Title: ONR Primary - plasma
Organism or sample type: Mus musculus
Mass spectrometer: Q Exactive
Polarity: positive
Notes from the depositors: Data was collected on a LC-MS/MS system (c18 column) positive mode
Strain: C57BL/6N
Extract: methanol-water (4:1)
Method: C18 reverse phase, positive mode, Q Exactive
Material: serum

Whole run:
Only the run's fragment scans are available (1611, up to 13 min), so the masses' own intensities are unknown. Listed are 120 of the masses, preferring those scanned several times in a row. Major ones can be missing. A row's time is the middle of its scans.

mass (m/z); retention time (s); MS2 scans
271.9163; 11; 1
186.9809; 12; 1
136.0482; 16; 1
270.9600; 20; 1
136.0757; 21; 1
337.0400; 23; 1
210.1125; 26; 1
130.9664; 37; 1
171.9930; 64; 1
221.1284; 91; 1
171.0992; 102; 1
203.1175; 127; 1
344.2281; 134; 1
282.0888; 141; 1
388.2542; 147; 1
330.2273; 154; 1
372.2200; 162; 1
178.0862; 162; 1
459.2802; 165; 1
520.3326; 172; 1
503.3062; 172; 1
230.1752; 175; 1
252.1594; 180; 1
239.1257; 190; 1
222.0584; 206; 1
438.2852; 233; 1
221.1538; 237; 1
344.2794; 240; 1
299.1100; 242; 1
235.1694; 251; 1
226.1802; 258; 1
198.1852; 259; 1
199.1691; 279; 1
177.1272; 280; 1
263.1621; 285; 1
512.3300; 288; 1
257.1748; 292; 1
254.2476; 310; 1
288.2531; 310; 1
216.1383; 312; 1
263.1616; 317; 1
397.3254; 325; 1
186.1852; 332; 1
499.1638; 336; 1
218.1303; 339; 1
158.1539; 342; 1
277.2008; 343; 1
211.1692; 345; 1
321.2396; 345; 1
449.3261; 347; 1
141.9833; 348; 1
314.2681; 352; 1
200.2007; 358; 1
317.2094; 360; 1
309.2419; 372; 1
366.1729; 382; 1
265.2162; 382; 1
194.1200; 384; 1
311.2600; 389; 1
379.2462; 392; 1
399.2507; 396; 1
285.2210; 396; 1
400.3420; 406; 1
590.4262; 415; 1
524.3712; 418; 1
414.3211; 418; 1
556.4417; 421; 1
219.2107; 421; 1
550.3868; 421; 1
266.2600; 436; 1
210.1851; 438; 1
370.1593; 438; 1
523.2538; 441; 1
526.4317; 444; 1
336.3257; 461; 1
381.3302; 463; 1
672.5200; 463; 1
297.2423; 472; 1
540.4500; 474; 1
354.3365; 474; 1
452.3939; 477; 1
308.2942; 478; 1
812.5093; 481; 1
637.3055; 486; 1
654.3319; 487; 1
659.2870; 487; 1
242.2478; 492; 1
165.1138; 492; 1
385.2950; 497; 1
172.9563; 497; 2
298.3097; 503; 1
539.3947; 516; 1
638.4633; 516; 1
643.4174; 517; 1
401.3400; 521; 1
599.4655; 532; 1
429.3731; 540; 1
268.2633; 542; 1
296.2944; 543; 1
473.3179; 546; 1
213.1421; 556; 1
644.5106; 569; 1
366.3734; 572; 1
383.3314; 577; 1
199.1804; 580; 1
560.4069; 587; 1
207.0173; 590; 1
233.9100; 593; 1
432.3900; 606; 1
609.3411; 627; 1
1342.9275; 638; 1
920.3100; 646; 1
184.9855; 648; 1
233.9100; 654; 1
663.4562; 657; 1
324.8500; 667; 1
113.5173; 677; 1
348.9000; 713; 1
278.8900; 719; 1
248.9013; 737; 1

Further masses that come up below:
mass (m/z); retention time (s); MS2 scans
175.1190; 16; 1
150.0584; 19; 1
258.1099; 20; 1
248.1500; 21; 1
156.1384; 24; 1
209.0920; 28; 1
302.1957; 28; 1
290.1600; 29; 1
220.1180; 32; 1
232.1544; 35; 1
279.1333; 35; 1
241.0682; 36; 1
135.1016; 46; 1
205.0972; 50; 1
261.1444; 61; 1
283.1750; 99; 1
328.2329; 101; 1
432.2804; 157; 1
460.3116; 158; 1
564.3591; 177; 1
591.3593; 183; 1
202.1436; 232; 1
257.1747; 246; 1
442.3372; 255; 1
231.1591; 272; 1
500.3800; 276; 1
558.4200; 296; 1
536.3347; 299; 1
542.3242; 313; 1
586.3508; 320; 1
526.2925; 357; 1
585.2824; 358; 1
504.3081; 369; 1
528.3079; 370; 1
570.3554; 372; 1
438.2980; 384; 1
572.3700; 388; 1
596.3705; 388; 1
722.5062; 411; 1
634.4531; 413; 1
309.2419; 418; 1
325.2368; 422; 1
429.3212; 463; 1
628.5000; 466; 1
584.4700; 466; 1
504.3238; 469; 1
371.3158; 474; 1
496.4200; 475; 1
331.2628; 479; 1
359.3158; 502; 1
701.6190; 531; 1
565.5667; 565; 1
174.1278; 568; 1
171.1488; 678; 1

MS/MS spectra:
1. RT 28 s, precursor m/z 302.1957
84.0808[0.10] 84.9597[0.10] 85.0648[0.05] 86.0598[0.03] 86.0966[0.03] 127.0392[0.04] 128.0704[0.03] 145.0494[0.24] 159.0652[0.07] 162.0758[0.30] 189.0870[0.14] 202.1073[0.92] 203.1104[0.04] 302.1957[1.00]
Likely CC1(C)CC(O)CC(C)(C)N1CCOC(=O)CCC(=O)O (C15H27NO5, [M+H]+). Confidence 0.71.
Possible structures for C15H27NO5 [M+H]+ (probability):
- 71% CC1(C)CC(O)CC(C)(C)N1CCOC(=O)CCC(=O)O
- 29% none of these
Assigned peaks:
- m/z 84.0808 C5H10N+ tetrahydropyridinium (piperidine type)
- m/z 85.0648 C5H9O+
- m/z 127.0392 C6H7O3+
- m/z 145.0494 C6H9O4+
- m/z 159.0652 C7H11O4+
- m/z 162.0758 C6H12NO4+
- m/z 202.1073 C9H16NO4+
- m/z 302.1957 C15H28NO5+ (precursor)

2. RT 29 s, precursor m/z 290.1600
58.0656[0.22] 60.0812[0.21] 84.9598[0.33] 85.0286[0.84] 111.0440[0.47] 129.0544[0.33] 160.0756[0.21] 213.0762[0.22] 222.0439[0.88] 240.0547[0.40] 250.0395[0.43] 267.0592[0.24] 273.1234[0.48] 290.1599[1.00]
acylcarnitine; CAR 6:1;O2; C13H23NO6; [M+H]+.
Assigned peaks:
- m/z 58.0656 C3H8N+
- m/z 60.0812 C3H10N+
- m/z 85.0286 C4H5O2+
- m/z 111.0440 C6H7O2+
- m/z 129.0544 C6H9O3+
- m/z 160.0756 C10H10NO+
- m/z 213.0762 C10H13O5+
- m/z 290.1599 C13H24NO6+ (precursor)

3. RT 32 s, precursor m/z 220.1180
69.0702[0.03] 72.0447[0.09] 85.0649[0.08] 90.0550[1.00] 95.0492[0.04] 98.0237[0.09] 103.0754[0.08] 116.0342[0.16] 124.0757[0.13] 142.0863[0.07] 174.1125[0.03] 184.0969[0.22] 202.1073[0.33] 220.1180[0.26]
[M+H]+, C9H17NO5, CC(C)(CO)C(O)C(=O)NCCC(=O)O, pantothenic acid [level 2]. Belongs to Organic oxygen compounds / Organooxygen compounds.
Assigned peaks:
- m/z 69.0702 C5H9+
- m/z 72.0447 C3H6NO+
- m/z 85.0649 C5H9O+
- m/z 90.0550 C3H8NO2+
- m/z 95.0492 C6H7O+
- m/z 98.0237 C4H4NO2+
- m/z 103.0754 C5H11O2+
- m/z 116.0342 C4H6NO3+
- m/z 124.0757 C7H10NO+
- m/z 142.0863 C7H12NO2+
- m/z 174.1125 C8H16NO3+
- m/z 184.0969 C9H14NO3+
- m/z 202.1073 C9H16NO4+
- m/z 220.1180 C9H18NO5+ (precursor)

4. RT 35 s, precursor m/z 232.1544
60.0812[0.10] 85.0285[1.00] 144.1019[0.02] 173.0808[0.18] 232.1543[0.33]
acylcarnitine; CAR 4:0; C11H21NO4; [M+H]+.
Assigned peaks:
- m/z 60.0812 C3H10N+
- m/z 85.0285 C4H5O2+
- m/z 173.0808 C8H13O4+
- m/z 232.1543 C11H22NO4+ (precursor)

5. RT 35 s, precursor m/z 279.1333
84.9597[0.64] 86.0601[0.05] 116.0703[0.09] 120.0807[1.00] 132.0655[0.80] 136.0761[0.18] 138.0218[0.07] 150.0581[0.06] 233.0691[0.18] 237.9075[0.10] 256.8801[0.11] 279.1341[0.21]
Tentatively NC(Cc1ccccc1)C(=O)N1CC(O)CC1C(=O)O or a related isomer (C14H18N2O4, [M+H]+). Confidence 0.58. Class: Carboxylic acids and derivatives.
Assigned peaks:
- m/z 86.0601 C4H8NO+
- m/z 116.0703 C5H10NO2+
- m/z 120.0807 C8H10N+
- m/z 132.0655 C5H10NO3+
- m/z 136.0761 C8H10NO+
- m/z 233.0691 C12H11NO4+•
- m/z 279.1341 C14H19N2O4+ (precursor)

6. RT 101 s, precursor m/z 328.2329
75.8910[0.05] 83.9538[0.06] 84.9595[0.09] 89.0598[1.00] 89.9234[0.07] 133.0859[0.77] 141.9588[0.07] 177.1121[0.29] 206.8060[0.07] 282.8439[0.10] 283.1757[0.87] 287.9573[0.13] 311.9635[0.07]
Tentatively CCOCCOCCOCCOCCOCCOCCO (C14H30O7, [M+NH4]+). Confidence 0.61. Class: Organooxygen compounds.
Possible structures for C14H30O7 [M+NH4]+ (probability):
- 61% CCOCCOCCOCCOCCOCCOCCO
- 39% none of these
Assigned peaks:
- m/z 89.0598 C4H9O2+
- m/z 133.0859 C6H13O3+
- m/z 177.1121 C8H17O4+
- m/z 283.1757 C12H27O7+

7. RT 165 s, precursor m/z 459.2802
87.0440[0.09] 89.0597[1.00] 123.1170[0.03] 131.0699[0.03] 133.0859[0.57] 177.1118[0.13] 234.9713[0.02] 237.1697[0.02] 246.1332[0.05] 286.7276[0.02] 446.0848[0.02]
decaethylene glycol, OCCOCCOCCOCCOCCOCCOCCOCCOCCOCCO; C20H42O11, [M+H]+. No standard was run. Confidence 0.91. Class: Organooxygen compounds.
Possible structures for C20H42O11 [M+H]+ (probability):
- 91% decaethylene glycol, OCCOCCOCCOCCOCCOCCOCCOCCOCCOCCO
- 9% none of these
Assigned peaks:
- m/z 87.0440 C4H7O2+
- m/z 89.0597 C4H9O2+
- m/z 133.0859 C6H13O3+
- m/z 177.1118 C8H17O4+

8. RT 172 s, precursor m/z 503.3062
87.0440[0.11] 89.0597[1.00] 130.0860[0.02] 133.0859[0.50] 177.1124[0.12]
undecaethylene glycol, OCCOCCOCCOCCOCCOCCOCCOCCOCCOCCOCCO; C22H46O12, [M+H]+. No standard was run. Confidence 0.94. Class: Organooxygen compounds.
Possible structures for C22H46O12 [M+H]+ (probability):
- 94% undecaethylene glycol, OCCOCCOCCOCCOCCOCCOCCOCCOCCOCCOCCO
- 6% none of these
Assigned peaks:
- m/z 87.0440 C4H7O2+
- m/z 89.0597 C4H9O2+
- m/z 133.0859 C6H13O3+
- m/z 177.1124 C8H17O4+

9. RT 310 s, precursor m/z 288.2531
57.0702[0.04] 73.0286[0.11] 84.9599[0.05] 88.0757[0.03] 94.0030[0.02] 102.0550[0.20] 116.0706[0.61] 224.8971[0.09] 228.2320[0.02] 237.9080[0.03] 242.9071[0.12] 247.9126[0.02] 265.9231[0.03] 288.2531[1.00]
Tentatively 2-(dodecylamino)-3-hydroxybutanoic acid, CCCCCCCCCCCCNC(C(=O)O)C(C)O or a related isomer (C16H33NO3, [M+H]+). Confidence 0.68.
Assigned peaks:
- m/z 57.0702 C4H9+
- m/z 73.0286 C3H5O2+
- m/z 88.0757 C4H10NO+
- m/z 102.0550 C4H8NO2+
- m/z 116.0706 C5H10NO2+
- m/z 288.2531 C16H34NO3+ (precursor)

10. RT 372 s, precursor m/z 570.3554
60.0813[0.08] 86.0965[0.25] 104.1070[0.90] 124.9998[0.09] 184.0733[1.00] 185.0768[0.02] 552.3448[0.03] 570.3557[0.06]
[M+H]+ of LPC 22:5, C30H52NO7P (rule-based lipid annotation). Double-bond position and branching are not determined.
Assigned peaks:
- m/z 60.0813 C3H10N+
- m/z 86.0965 C5H12N+
- m/z 104.1070 C5H14NO+
- m/z 124.9998 C2H6O4P+
- m/z 184.0733 C5H15NO4P+
- m/z 570.3557 C30H53NO7P+ (precursor)

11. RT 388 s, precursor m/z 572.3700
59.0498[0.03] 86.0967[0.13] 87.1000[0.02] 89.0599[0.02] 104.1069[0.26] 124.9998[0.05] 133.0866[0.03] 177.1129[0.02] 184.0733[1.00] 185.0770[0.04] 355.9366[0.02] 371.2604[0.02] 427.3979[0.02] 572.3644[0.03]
Fragments are those of a lysophosphatidylcholine. Mass fits LPC 22:4, C30H54NO7P, as [M+H]+.
Assigned peaks:
- m/z 86.0967 C5H12N+
- m/z 104.1069 C5H14NO+
- m/z 124.9998 C2H6O4P+
- m/z 184.0733 C5H15NO4P+

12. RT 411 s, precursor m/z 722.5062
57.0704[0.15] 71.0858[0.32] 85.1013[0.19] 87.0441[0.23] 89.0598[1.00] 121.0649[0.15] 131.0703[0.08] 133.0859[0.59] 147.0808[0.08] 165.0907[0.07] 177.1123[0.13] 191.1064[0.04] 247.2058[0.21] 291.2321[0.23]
Tentatively CCCCCCCCCc1ccc(OCCOCCOCCOCCOCCOCCOCCOCCOCCOCCOCCO)cc1 or a related isomer (C37H68O12, [M+NH4]+). Confidence 0.53. Class: Phenol ethers.
Possible structures for C37H68O12 [M+NH4]+ (probability):
- 37% CCCCCCCCCc1ccc(OCCOCCOCCOCCOCCOCCOCCOCCOCCOCCOCCO)cc1
- 11% CCCCCCC(C)(C)c1ccc(OCCOCCOCCOCCOCCOCCOCCOCCOCCOCCOCCO)cc1
- 6% CCC(C)CCC(CC)c1ccc(OCCOCCOCCOCCOCCOCCOCCOCCOCCOCCOCCO)cc1
- 46% none of these
Assigned peaks:
- m/z 57.0704 C4H9+
- m/z 71.0858 C5H11+
- m/z 85.1013 C6H13+
- m/z 87.0441 C4H7O2+
- m/z 89.0598 C4H9O2+
- m/z 121.0649 C8H9O+
- m/z 131.0703 C6H11O3+
- m/z 133.0859 C6H13O3+
- m/z 147.0808 C10H11O+
- m/z 165.0907 C10H13O2+
- m/z 177.1123 C8H17O4+
- m/z 191.1064 C12H15O2+
- m/z 247.2058 C17H27O+
- m/z 291.2321 C19H31O2+

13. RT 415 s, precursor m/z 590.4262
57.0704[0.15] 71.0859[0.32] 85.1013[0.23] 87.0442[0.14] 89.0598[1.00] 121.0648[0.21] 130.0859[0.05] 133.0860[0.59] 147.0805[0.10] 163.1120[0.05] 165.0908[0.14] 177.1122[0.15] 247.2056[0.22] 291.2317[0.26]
Tentatively CCCCCCCCCc1ccc(OCCOCCOCCOCCOCCOCCOCCOCCO)cc1 or a related isomer (C31H56O9, [M+NH4]+). Confidence 0.52. Class: Phenol ethers.
Possible structures for C31H56O9 [M+NH4]+ (probability):
- 30% CCCCCCCCCc1ccc(OCCOCCOCCOCCOCCOCCOCCOCCO)cc1
- 20% CCCCCCC(C)(C)c1ccc(OCCOCCOCCOCCOCCOCCOCCOCCO)cc1
- 50% none of these
Assigned peaks:
- m/z 57.0704 C4H9+
- m/z 71.0859 C5H11+
- m/z 85.1013 C6H13+
- m/z 87.0442 C4H7O2+
- m/z 121.0648 C8H9O+
- m/z 147.0805 C10H11O+
- m/z 163.1120 C11H15O+
- m/z 165.0908 C10H13O2+
- m/z 247.2056 C17H27O+
- m/z 291.2317 C19H31O2+

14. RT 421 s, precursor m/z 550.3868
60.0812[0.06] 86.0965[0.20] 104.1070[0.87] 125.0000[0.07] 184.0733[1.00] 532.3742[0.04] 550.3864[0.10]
Fragments are those of a lysophosphatidylcholine. Mass fits LPC 20:1, C28H56NO7P, as [M+H]+.
Assigned peaks:
- m/z 60.0812 C3H10N+
- m/z 86.0965 C5H12N+
- m/z 104.1070 C5H14NO+
- m/z 125.0000 C2H6O4P+
- m/z 184.0733 C5H15NO4P+
- m/z 532.3742 C28H55NO6P+
- m/z 550.3864 C28H57NO7P+ (precursor)

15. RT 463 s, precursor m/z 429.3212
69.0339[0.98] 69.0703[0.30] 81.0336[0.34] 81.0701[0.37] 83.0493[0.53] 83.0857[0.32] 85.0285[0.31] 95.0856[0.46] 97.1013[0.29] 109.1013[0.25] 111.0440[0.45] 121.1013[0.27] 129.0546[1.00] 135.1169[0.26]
Tentatively Sorbitan monooleate, CCCCCCCCC=CCCCCCCCC(=O)OCC(O)C1OCC(O)C1O or a related isomer (C24H44O6, [M+H]+). Confidence 0.52. Class: Fatty Acyls.
Possible structures for C24H44O6 [M+H]+ (probability):
- 50% Sorbitan monooleate, CCCCCCCCC=CCCCCCCCC(=O)OCC(O)C1OCC(O)C1O
- 5% CCCCCCCCC=CCCCCCCCC(=O)OC(CO)C1OCC(O)C1O
- 45% none of these
Assigned peaks:
- m/z 69.0339 C4H5O+
- m/z 69.0703 C5H9+
- m/z 81.0336 C5H5O+
- m/z 81.0701 C6H9+
- m/z 83.0493 C5H7O+
- m/z 83.0857 C6H11+
- m/z 85.0285 C4H5O2+
- m/z 95.0856 C7H11+
- m/z 97.1013 C7H13+
- m/z 109.1013 C8H13+
- m/z 111.0440 C6H7O2+
- m/z 121.1013 C9H13+
- m/z 129.0546 C6H9O3+
- m/z 135.1169 C10H15+

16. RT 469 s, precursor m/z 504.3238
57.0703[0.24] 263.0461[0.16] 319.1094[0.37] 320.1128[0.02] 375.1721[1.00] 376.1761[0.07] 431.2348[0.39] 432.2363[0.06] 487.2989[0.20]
Tentatively CC(C)(C)c1cc2c(c(C(C)(C)C)c1)OP(=O)(O)Oc1c(cc(C(C)(C)C)cc1C(C)(C)C)C2 (C29H43O4P, [M+NH4]+). Confidence 0.62.
Possible structures for C29H43O4P [M+NH4]+ (probability):
- 62% CC(C)(C)c1cc2c(c(C(C)(C)C)c1)OP(=O)(O)Oc1c(cc(C(C)(C)C)cc1C(C)(C)C)C2
- 38% none of these
Assigned peaks:
- m/z 57.0703 C4H9+
- m/z 263.0461 C13H12O4P+
- m/z 319.1094 C17H20O4P+
- m/z 375.1721 C21H28O4P+
- m/z 431.2348 C25H36O4P+
- m/z 487.2989 C29H44O4P+

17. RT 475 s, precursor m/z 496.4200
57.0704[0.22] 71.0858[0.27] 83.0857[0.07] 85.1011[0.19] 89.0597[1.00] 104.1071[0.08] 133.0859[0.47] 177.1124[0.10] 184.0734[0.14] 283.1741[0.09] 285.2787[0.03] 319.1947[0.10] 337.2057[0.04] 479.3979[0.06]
Tentatively 3,6,9,12,15,18-Hexaoxadotriacontan-1-ol, CCCCCCCCCCCCCCOCCOCCOCCOCCOCCOCCO or a related isomer (C26H54O7, [M+NH4]+). Confidence 0.57. Class: Organooxygen compounds.
Assigned peaks:
- m/z 57.0704 C4H9+
- m/z 71.0858 C5H11+
- m/z 83.0857 C6H11+
- m/z 85.1011 C6H13+
- m/z 283.1741 C12H27O7+

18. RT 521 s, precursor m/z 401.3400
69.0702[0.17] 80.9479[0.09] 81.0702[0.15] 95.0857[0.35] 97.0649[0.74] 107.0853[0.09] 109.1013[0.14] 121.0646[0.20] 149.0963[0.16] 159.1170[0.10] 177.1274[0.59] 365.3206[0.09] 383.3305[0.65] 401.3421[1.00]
[M+H]+ of C27H44O2. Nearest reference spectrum 7-alpha-hydroxy-4-cholesten-3-one, CC(C)CCCC(C)C1CCC2C3C(O)CC4=CC(=O)CCC4(C)C3CCC12C; the fit is partial, so an isomer is as likely. Ambiguous: 7alpha-Hydroxy-4-cholesten-3-one (CC(C)CCCC(C)C1CCC2C3C(O)C=C4CC(=O)CCC4(C)C3CCC12C) fits too. Class: Lipids and lipid-like molecules / Steroids and steroid derivatives.
Assigned peaks:
- m/z 81.0702 C6H9+
- m/z 95.0857 C7H11+
- m/z 97.0649 C6H9O+
- m/z 107.0853 C8H11+
- m/z 109.1013 C8H13+
- m/z 121.0646 C8H9O+
- m/z 149.0963 C10H13O+
- m/z 177.1274 C12H17O+
- m/z 365.3206 C27H41+
- m/z 383.3305 C27H43O+
- m/z 401.3421 C27H45O2+ (precursor)

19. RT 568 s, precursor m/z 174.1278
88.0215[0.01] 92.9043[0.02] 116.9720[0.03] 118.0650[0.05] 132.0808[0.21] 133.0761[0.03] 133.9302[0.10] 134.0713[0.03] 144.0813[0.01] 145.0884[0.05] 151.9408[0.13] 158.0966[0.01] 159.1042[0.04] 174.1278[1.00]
Tentatively 2,2,4-Trimethyl-1,2-dihydroquinoline, CC1=CC(C)(C)Nc2ccccc21 (C12H15N, [M+H]+). Confidence 0.62.
Possible structures for C12H15N [M+H]+ (probability):
- 62% 2,2,4-Trimethyl-1,2-dihydroquinoline, CC1=CC(C)(C)Nc2ccccc21
- 38% none of these
Assigned peaks:
- m/z 118.0650 C8H8N+
- m/z 132.0808 C9H10N+
- m/z 144.0813 C10H10N+
- m/z 145.0884 C10H11N+•
- m/z 158.0966 C11H12N+
- m/z 159.1042 C11H13N+•
- m/z 174.1278 C12H16N+ (precursor)

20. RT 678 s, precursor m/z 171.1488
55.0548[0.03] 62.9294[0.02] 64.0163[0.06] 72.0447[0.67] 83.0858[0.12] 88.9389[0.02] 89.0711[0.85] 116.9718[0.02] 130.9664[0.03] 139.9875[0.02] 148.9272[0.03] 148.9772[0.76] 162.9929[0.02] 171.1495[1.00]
Tentatively 3-Cyclohexyl-1,1-dimethylurea, CN(C)C(=O)NC1CCCCC1 (C9H18N2O, [M+H]+). Confidence 0.57.
Possible structures for C9H18N2O [M+H]+ (probability):
- 57% 3-Cyclohexyl-1,1-dimethylurea, CN(C)C(=O)NC1CCCCC1
- 43% none of these
Assigned peaks:
- m/z 72.0447 C3H6NO+
- m/z 83.0858 C6H11+
- m/z 89.0711 C3H9N2O+
- m/z 171.1495 C9H19N2O+ (precursor)

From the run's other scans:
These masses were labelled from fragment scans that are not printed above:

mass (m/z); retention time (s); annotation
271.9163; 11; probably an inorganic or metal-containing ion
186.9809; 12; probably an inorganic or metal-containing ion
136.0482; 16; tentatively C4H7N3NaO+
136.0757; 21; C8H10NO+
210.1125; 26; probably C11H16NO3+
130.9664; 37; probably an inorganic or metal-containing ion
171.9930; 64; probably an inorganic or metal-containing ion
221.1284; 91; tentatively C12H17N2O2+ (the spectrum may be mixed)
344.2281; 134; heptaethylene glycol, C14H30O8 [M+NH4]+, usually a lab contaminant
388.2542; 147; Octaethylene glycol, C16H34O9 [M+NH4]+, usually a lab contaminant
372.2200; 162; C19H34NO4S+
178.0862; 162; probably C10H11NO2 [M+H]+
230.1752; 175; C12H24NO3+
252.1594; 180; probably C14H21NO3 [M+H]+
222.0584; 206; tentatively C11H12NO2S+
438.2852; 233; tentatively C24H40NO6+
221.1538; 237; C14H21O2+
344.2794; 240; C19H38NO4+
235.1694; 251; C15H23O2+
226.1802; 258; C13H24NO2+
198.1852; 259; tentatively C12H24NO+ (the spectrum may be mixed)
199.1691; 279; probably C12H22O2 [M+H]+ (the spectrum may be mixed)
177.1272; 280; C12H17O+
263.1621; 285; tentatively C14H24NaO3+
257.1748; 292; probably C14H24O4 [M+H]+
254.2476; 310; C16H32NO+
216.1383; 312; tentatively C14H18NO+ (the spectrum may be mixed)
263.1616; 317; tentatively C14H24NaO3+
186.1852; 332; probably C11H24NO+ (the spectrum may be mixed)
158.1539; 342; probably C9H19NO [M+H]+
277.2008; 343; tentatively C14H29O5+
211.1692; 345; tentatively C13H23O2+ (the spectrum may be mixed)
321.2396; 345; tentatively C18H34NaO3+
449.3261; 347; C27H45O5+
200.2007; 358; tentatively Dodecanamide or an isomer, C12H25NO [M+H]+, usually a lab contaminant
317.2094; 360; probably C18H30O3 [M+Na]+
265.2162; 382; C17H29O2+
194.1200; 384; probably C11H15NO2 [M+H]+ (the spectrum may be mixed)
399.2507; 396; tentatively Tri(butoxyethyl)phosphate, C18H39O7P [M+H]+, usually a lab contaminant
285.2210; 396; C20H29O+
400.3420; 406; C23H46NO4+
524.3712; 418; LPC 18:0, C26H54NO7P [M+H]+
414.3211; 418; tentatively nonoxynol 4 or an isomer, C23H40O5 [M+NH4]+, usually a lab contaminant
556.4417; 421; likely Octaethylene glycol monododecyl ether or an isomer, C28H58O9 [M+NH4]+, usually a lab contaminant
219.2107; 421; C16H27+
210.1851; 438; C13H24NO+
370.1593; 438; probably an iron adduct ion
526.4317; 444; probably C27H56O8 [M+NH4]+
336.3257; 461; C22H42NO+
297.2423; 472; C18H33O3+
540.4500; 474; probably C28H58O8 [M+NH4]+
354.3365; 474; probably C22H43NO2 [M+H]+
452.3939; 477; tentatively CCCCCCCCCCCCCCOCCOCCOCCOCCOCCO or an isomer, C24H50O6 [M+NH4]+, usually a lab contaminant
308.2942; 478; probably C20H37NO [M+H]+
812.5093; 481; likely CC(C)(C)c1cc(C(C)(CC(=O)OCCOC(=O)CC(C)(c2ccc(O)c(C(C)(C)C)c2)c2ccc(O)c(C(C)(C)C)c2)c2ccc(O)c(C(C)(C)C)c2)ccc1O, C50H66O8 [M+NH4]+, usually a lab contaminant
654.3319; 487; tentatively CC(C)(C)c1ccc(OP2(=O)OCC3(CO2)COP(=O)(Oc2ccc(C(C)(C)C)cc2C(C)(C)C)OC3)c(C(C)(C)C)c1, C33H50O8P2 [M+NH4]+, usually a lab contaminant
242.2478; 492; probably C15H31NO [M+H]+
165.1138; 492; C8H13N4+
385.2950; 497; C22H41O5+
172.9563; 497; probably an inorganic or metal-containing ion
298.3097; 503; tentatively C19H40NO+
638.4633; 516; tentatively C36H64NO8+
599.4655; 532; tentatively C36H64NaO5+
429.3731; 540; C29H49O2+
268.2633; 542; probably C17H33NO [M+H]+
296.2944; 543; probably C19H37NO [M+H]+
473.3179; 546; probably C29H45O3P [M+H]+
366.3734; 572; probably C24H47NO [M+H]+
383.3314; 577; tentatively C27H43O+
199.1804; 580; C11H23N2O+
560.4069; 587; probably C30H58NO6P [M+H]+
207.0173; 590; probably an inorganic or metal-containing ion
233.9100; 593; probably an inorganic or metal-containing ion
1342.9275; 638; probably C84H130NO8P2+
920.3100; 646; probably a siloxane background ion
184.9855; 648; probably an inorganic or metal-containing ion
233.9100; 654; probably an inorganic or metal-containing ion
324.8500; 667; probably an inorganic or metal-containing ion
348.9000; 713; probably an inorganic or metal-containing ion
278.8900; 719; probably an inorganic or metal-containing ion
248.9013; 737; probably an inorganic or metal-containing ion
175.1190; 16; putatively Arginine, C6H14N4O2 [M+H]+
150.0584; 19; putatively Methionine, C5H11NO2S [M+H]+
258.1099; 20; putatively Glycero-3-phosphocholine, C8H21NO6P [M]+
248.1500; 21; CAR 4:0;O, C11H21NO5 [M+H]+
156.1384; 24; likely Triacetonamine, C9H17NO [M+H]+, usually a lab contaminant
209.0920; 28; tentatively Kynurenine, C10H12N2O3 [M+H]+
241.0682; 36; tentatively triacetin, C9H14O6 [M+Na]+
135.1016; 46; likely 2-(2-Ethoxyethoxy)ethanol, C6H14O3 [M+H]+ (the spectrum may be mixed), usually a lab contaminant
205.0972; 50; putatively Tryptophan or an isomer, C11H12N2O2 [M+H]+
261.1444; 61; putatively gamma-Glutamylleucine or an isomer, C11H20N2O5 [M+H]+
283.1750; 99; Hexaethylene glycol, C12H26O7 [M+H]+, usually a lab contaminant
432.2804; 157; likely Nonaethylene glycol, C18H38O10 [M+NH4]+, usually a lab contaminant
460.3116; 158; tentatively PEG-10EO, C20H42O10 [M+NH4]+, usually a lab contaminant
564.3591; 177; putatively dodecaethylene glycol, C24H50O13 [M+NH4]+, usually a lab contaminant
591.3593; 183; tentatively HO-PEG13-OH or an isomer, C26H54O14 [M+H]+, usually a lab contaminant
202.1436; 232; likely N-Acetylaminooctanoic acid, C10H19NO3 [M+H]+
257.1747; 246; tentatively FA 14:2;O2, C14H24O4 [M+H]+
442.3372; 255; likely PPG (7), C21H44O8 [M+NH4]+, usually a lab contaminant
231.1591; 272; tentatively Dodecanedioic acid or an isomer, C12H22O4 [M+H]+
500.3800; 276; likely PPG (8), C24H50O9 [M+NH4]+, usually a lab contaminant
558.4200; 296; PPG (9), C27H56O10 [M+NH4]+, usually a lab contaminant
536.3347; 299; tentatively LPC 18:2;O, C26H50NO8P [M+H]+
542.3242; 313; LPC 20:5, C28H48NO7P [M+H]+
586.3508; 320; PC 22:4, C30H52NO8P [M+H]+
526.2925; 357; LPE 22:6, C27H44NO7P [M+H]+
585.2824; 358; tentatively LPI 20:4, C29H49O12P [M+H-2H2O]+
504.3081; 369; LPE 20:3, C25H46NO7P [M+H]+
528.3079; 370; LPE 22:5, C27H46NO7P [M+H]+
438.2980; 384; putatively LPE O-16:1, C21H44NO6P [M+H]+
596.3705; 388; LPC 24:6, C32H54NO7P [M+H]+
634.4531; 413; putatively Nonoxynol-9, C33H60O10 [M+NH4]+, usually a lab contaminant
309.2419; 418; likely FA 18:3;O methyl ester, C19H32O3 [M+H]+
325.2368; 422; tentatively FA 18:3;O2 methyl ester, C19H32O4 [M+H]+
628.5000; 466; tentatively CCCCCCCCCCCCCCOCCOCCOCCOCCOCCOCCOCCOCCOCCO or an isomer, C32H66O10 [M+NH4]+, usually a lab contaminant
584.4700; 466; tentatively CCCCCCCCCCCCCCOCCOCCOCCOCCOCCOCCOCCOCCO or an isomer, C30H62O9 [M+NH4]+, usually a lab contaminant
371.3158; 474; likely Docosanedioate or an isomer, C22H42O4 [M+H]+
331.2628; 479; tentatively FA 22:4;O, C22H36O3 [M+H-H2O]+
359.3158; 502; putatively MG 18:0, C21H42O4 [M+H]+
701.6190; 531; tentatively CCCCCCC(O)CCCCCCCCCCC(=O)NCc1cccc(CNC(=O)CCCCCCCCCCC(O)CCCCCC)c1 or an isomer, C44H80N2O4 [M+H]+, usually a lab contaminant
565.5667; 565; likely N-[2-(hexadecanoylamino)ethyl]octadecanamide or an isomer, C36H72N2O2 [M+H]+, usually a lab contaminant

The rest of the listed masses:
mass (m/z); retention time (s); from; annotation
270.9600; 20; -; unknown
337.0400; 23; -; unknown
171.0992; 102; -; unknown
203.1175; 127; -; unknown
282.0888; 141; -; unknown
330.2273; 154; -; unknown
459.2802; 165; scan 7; decaethylene glycol, C20H42O11 [M+H]+, usually a lab contaminant
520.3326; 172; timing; probably [M+NH4]+ of the molecule that gives 503.3062 (undecaethylene glycol), usually a lab contaminant
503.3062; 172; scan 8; undecaethylene glycol, C22H46O12 [M+H]+, usually a lab contaminant
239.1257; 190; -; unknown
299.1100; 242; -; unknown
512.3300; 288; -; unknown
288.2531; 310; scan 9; tentatively 2-(dodecylamino)-3-hydroxybutanoic acid or an isomer, C16H33NO3 [M+H]+
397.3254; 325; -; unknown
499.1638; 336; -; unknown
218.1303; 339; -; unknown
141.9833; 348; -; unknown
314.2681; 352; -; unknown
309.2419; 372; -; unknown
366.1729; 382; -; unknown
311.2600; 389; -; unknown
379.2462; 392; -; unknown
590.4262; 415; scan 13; tentatively CCCCCCCCCc1ccc(OCCOCCOCCOCCOCCOCCOCCOCCO)cc1 or an isomer, C31H56O9 [M+NH4]+, usually a lab contaminant
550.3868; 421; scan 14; LPC 20:1, C28H56NO7P [M+H]+
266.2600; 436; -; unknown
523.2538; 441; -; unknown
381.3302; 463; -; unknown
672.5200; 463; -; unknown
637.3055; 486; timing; probably [M+H]+ of the molecule that gives 654.3319 (C33H50O8P2), usually a lab contaminant
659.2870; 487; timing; probably [M+Na]+ of the molecule that gives 654.3319 (C33H50O8P2), usually a lab contaminant
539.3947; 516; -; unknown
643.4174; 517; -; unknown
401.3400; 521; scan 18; tentatively 7-alpha-hydroxy-4-cholesten-3-one or an isomer, C27H44O2 [M+H]+
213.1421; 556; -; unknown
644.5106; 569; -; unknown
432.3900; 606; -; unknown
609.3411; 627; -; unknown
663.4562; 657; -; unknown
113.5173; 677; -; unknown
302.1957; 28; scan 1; likely CC1(C)CC(O)CC(C)(C)N1CCOC(=O)CCC(=O)O, C15H27NO5 [M+H]+, usually a lab contaminant
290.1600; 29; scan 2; CAR 6:1;O2, C13H23NO6 [M+H]+
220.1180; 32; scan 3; putatively pantothenic acid, C9H17NO5 [M+H]+
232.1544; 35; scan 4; CAR 4:0, C11H21NO4 [M+H]+
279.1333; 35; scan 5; tentatively NC(Cc1ccccc1)C(=O)N1CC(O)CC1C(=O)O or an isomer, C14H18N2O4 [M+H]+
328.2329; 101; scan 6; tentatively CCOCCOCCOCCOCCOCCOCCO, C14H30O7 [M+NH4]+, usually a lab contaminant
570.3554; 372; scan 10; LPC 22:5, C30H52NO7P [M+H]+
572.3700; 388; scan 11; LPC 22:4, C30H54NO7P [M+H]+
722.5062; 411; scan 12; tentatively CCCCCCCCCc1ccc(OCCOCCOCCOCCOCCOCCOCCOCCOCCOCCOCCO)cc1 or an isomer, C37H68O12 [M+NH4]+, usually a lab contaminant
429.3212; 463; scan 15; tentatively Sorbitan monooleate or an isomer, C24H44O6 [M+H]+, usually a lab contaminant
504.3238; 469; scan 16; tentatively CC(C)(C)c1cc2c(c(C(C)(C)C)c1)OP(=O)(O)Oc1c(cc(C(C)(C)C)cc1C(C)(C)C)C2, C29H43O4P [M+NH4]+, usually a lab contaminant
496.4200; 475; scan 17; tentatively 3,6,9,12,15,18-Hexaoxadotriacontan-1-ol or an isomer, C26H54O7 [M+NH4]+, usually a lab contaminant
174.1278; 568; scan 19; tentatively 2,2,4-Trimethyl-1,2-dihydroquinoline, C12H15N [M+H]+, usually a lab contaminant
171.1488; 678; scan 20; tentatively 3-Cyclohexyl-1,1-dimethylurea, C9H18N2O [M+H]+

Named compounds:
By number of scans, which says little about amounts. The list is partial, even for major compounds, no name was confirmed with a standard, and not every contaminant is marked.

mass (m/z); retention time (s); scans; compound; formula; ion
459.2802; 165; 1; decaethylene glycol, usually a lab contaminant; C20H42O11; [M+H]+
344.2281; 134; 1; heptaethylene glycol, usually a lab contaminant; C14H30O8; [M+NH4]+
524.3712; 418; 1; LPC 18:0; C26H54NO7P; [M+H]+
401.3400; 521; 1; tentatively 7-alpha-hydroxy-4-cholesten-3-one or an isomer; C27H44O2; [M+H]+
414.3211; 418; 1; tentatively nonoxynol 4 or an isomer, usually a lab contaminant; C23H40O5; [M+NH4]+
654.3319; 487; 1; tentatively CC(C)(C)c1ccc(OP2(=O)OCC3(CO2)COP(=O)(Oc2ccc(C(C)(C)C)cc2C(C)(C)C)OC3)c(C(C)(C)C)c1, usually a lab contaminant; C33H50O8P2; [M+NH4]+
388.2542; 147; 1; Octaethylene glycol, usually a lab contaminant; C16H34O9; [M+NH4]+
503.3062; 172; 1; undecaethylene glycol, usually a lab contaminant; C22H46O12; [M+H]+
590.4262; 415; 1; tentatively CCCCCCCCCc1ccc(OCCOCCOCCOCCOCCOCCOCCOCCO)cc1 or an isomer, usually a lab contaminant; C31H56O9; [M+NH4]+
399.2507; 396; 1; tentatively Tri(butoxyethyl)phosphate, usually a lab contaminant; C18H39O7P; [M+H]+
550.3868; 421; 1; LPC 20:1; C28H56NO7P; [M+H]+
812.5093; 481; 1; likely CC(C)(C)c1cc(C(C)(CC(=O)OCCOC(=O)CC(C)(c2ccc(O)c(C(C)(C)C)c2)c2ccc(O)c(C(C)(C)C)c2)c2ccc(O)c(C(C)(C)C)c2)ccc1O, usually a lab contaminant; C50H66O8; [M+NH4]+
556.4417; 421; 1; likely Octaethylene glycol monododecyl ether or an isomer, usually a lab contaminant; C28H58O9; [M+NH4]+
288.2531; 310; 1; tentatively 2-(dodecylamino)-3-hydroxybutanoic acid or an isomer; C16H33NO3; [M+H]+
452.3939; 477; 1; tentatively CCCCCCCCCCCCCCOCCOCCOCCOCCOCCO or an isomer, usually a lab contaminant; C24H50O6; [M+NH4]+
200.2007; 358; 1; tentatively Dodecanamide or an isomer, usually a lab contaminant; C12H25NO; [M+H]+
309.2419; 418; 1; likely FA 18:3;O methyl ester; C19H32O3; [M+H]+
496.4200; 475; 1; tentatively 3,6,9,12,15,18-Hexaoxadotriacontan-1-ol or an isomer, usually a lab contaminant; C26H54O7; [M+NH4]+
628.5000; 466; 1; tentatively CCCCCCCCCCCCCCOCCOCCOCCOCCOCCOCCOCCOCCOCCO or an isomer, usually a lab contaminant; C32H66O10; [M+NH4]+
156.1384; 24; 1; likely Triacetonamine, usually a lab contaminant; C9H17NO; [M+H]+
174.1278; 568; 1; tentatively 2,2,4-Trimethyl-1,2-dihydroquinoline, usually a lab contaminant; C12H15N; [M+H]+
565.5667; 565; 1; likely N-[2-(hexadecanoylamino)ethyl]octadecanamide or an isomer, usually a lab contaminant; C36H72N2O2; [M+H]+
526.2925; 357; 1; LPE 22:6; C27H44NO7P; [M+H]+
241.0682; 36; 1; tentatively triacetin; C9H14O6; [M+Na]+
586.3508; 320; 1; PC 22:4; C30H52NO8P; [M+H]+
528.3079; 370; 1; LPE 22:5; C27H46NO7P; [M+H]+
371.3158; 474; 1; likely Docosanedioate or an isomer; C22H42O4; [M+H]+
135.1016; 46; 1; likely 2-(2-Ethoxyethoxy)ethanol (the spectrum may be mixed), usually a lab contaminant; C6H14O3; [M+H]+
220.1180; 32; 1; putatively pantothenic acid; C9H17NO5; [M+H]+
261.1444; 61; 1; putatively gamma-Glutamylleucine or an isomer; C11H20N2O5; [M+H]+
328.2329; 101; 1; tentatively CCOCCOCCOCCOCCOCCOCCO, usually a lab contaminant; C14H30O7; [M+NH4]+
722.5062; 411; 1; tentatively CCCCCCCCCc1ccc(OCCOCCOCCOCCOCCOCCOCCOCCOCCOCCOCCO)cc1 or an isomer, usually a lab contaminant; C37H68O12; [M+NH4]+
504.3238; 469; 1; tentatively CC(C)(C)c1cc2c(c(C(C)(C)C)c1)OP(=O)(O)Oc1c(cc(C(C)(C)C)cc1C(C)(C)C)C2, usually a lab contaminant; C29H43O4P; [M+NH4]+
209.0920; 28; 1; tentatively Kynurenine; C10H12N2O3; [M+H]+
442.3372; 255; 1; likely PPG (7), usually a lab contaminant; C21H44O8; [M+NH4]+
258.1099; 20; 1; putatively Glycero-3-phosphocholine; C8H21NO6P; [M]+
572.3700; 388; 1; LPC 22:4; C30H54NO7P; [M+H]+
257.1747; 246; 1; tentatively FA 14:2;O2; C14H24O4; [M+H]+
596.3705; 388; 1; LPC 24:6; C32H54NO7P; [M+H]+
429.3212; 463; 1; tentatively Sorbitan monooleate or an isomer, usually a lab contaminant; C24H44O6; [M+H]+
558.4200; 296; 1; PPG (9), usually a lab contaminant; C27H56O10; [M+NH4]+
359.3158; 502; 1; putatively MG 18:0; C21H42O4; [M+H]+
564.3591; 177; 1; putatively dodecaethylene glycol, usually a lab contaminant; C24H50O13; [M+NH4]+
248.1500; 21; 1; CAR 4:0;O; C11H21NO5; [M+H]+
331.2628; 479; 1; tentatively FA 22:4;O; C22H36O3; [M+H-H2O]+
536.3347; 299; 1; tentatively LPC 18:2;O; C26H50NO8P; [M+H]+
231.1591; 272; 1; tentatively Dodecanedioic acid or an isomer; C12H22O4; [M+H]+
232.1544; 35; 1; CAR 4:0; C11H21NO4; [M+H]+
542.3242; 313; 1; LPC 20:5; C28H48NO7P; [M+H]+
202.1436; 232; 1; likely N-Acetylaminooctanoic acid; C10H19NO3; [M+H]+
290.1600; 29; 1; CAR 6:1;O2; C13H23NO6; [M+H]+
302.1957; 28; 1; likely CC1(C)CC(O)CC(C)(C)N1CCOC(=O)CCC(=O)O, usually a lab contaminant; C15H27NO5; [M+H]+
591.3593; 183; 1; tentatively HO-PEG13-OH or an isomer, usually a lab contaminant; C26H54O14; [M+H]+
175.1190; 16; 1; putatively Arginine; C6H14N4O2; [M+H]+
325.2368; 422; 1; tentatively FA 18:3;O2 methyl ester; C19H32O4; [M+H]+
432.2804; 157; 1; likely Nonaethylene glycol, usually a lab contaminant; C18H38O10; [M+NH4]+
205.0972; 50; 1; putatively Tryptophan or an isomer; C11H12N2O2; [M+H]+
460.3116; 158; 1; tentatively PEG-10EO, usually a lab contaminant; C20H42O10; [M+NH4]+
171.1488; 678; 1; tentatively 3-Cyclohexyl-1,1-dimethylurea; C9H18N2O; [M+H]+
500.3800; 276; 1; likely PPG (8), usually a lab contaminant; C24H50O9; [M+NH4]+
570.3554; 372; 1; LPC 22:5; C30H52NO7P; [M+H]+
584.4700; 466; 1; tentatively CCCCCCCCCCCCCCOCCOCCOCCOCCOCCOCCOCCOCCO or an isomer, usually a lab contaminant; C30H62O9; [M+NH4]+
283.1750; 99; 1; Hexaethylene glycol, usually a lab contaminant; C12H26O7; [M+H]+
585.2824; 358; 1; tentatively LPI 20:4; C29H49O12P; [M+H-2H2O]+
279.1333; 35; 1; tentatively NC(Cc1ccccc1)C(=O)N1CC(O)CC1C(=O)O or an isomer; C14H18N2O4; [M+H]+
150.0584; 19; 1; putatively Methionine; C5H11NO2S; [M+H]+
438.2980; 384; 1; putatively LPE O-16:1; C21H44NO6P; [M+H]+
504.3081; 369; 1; LPE 20:3; C25H46NO7P; [M+H]+
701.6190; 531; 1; tentatively CCCCCCC(O)CCCCCCCCCCC(=O)NCc1cccc(CNC(=O)CCCCCCCCCCC(O)CCCCCC)c1 or an isomer, usually a lab contaminant; C44H80N2O4; [M+H]+
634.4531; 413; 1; putatively Nonoxynol-9, usually a lab contaminant; C33H60O10; [M+NH4]+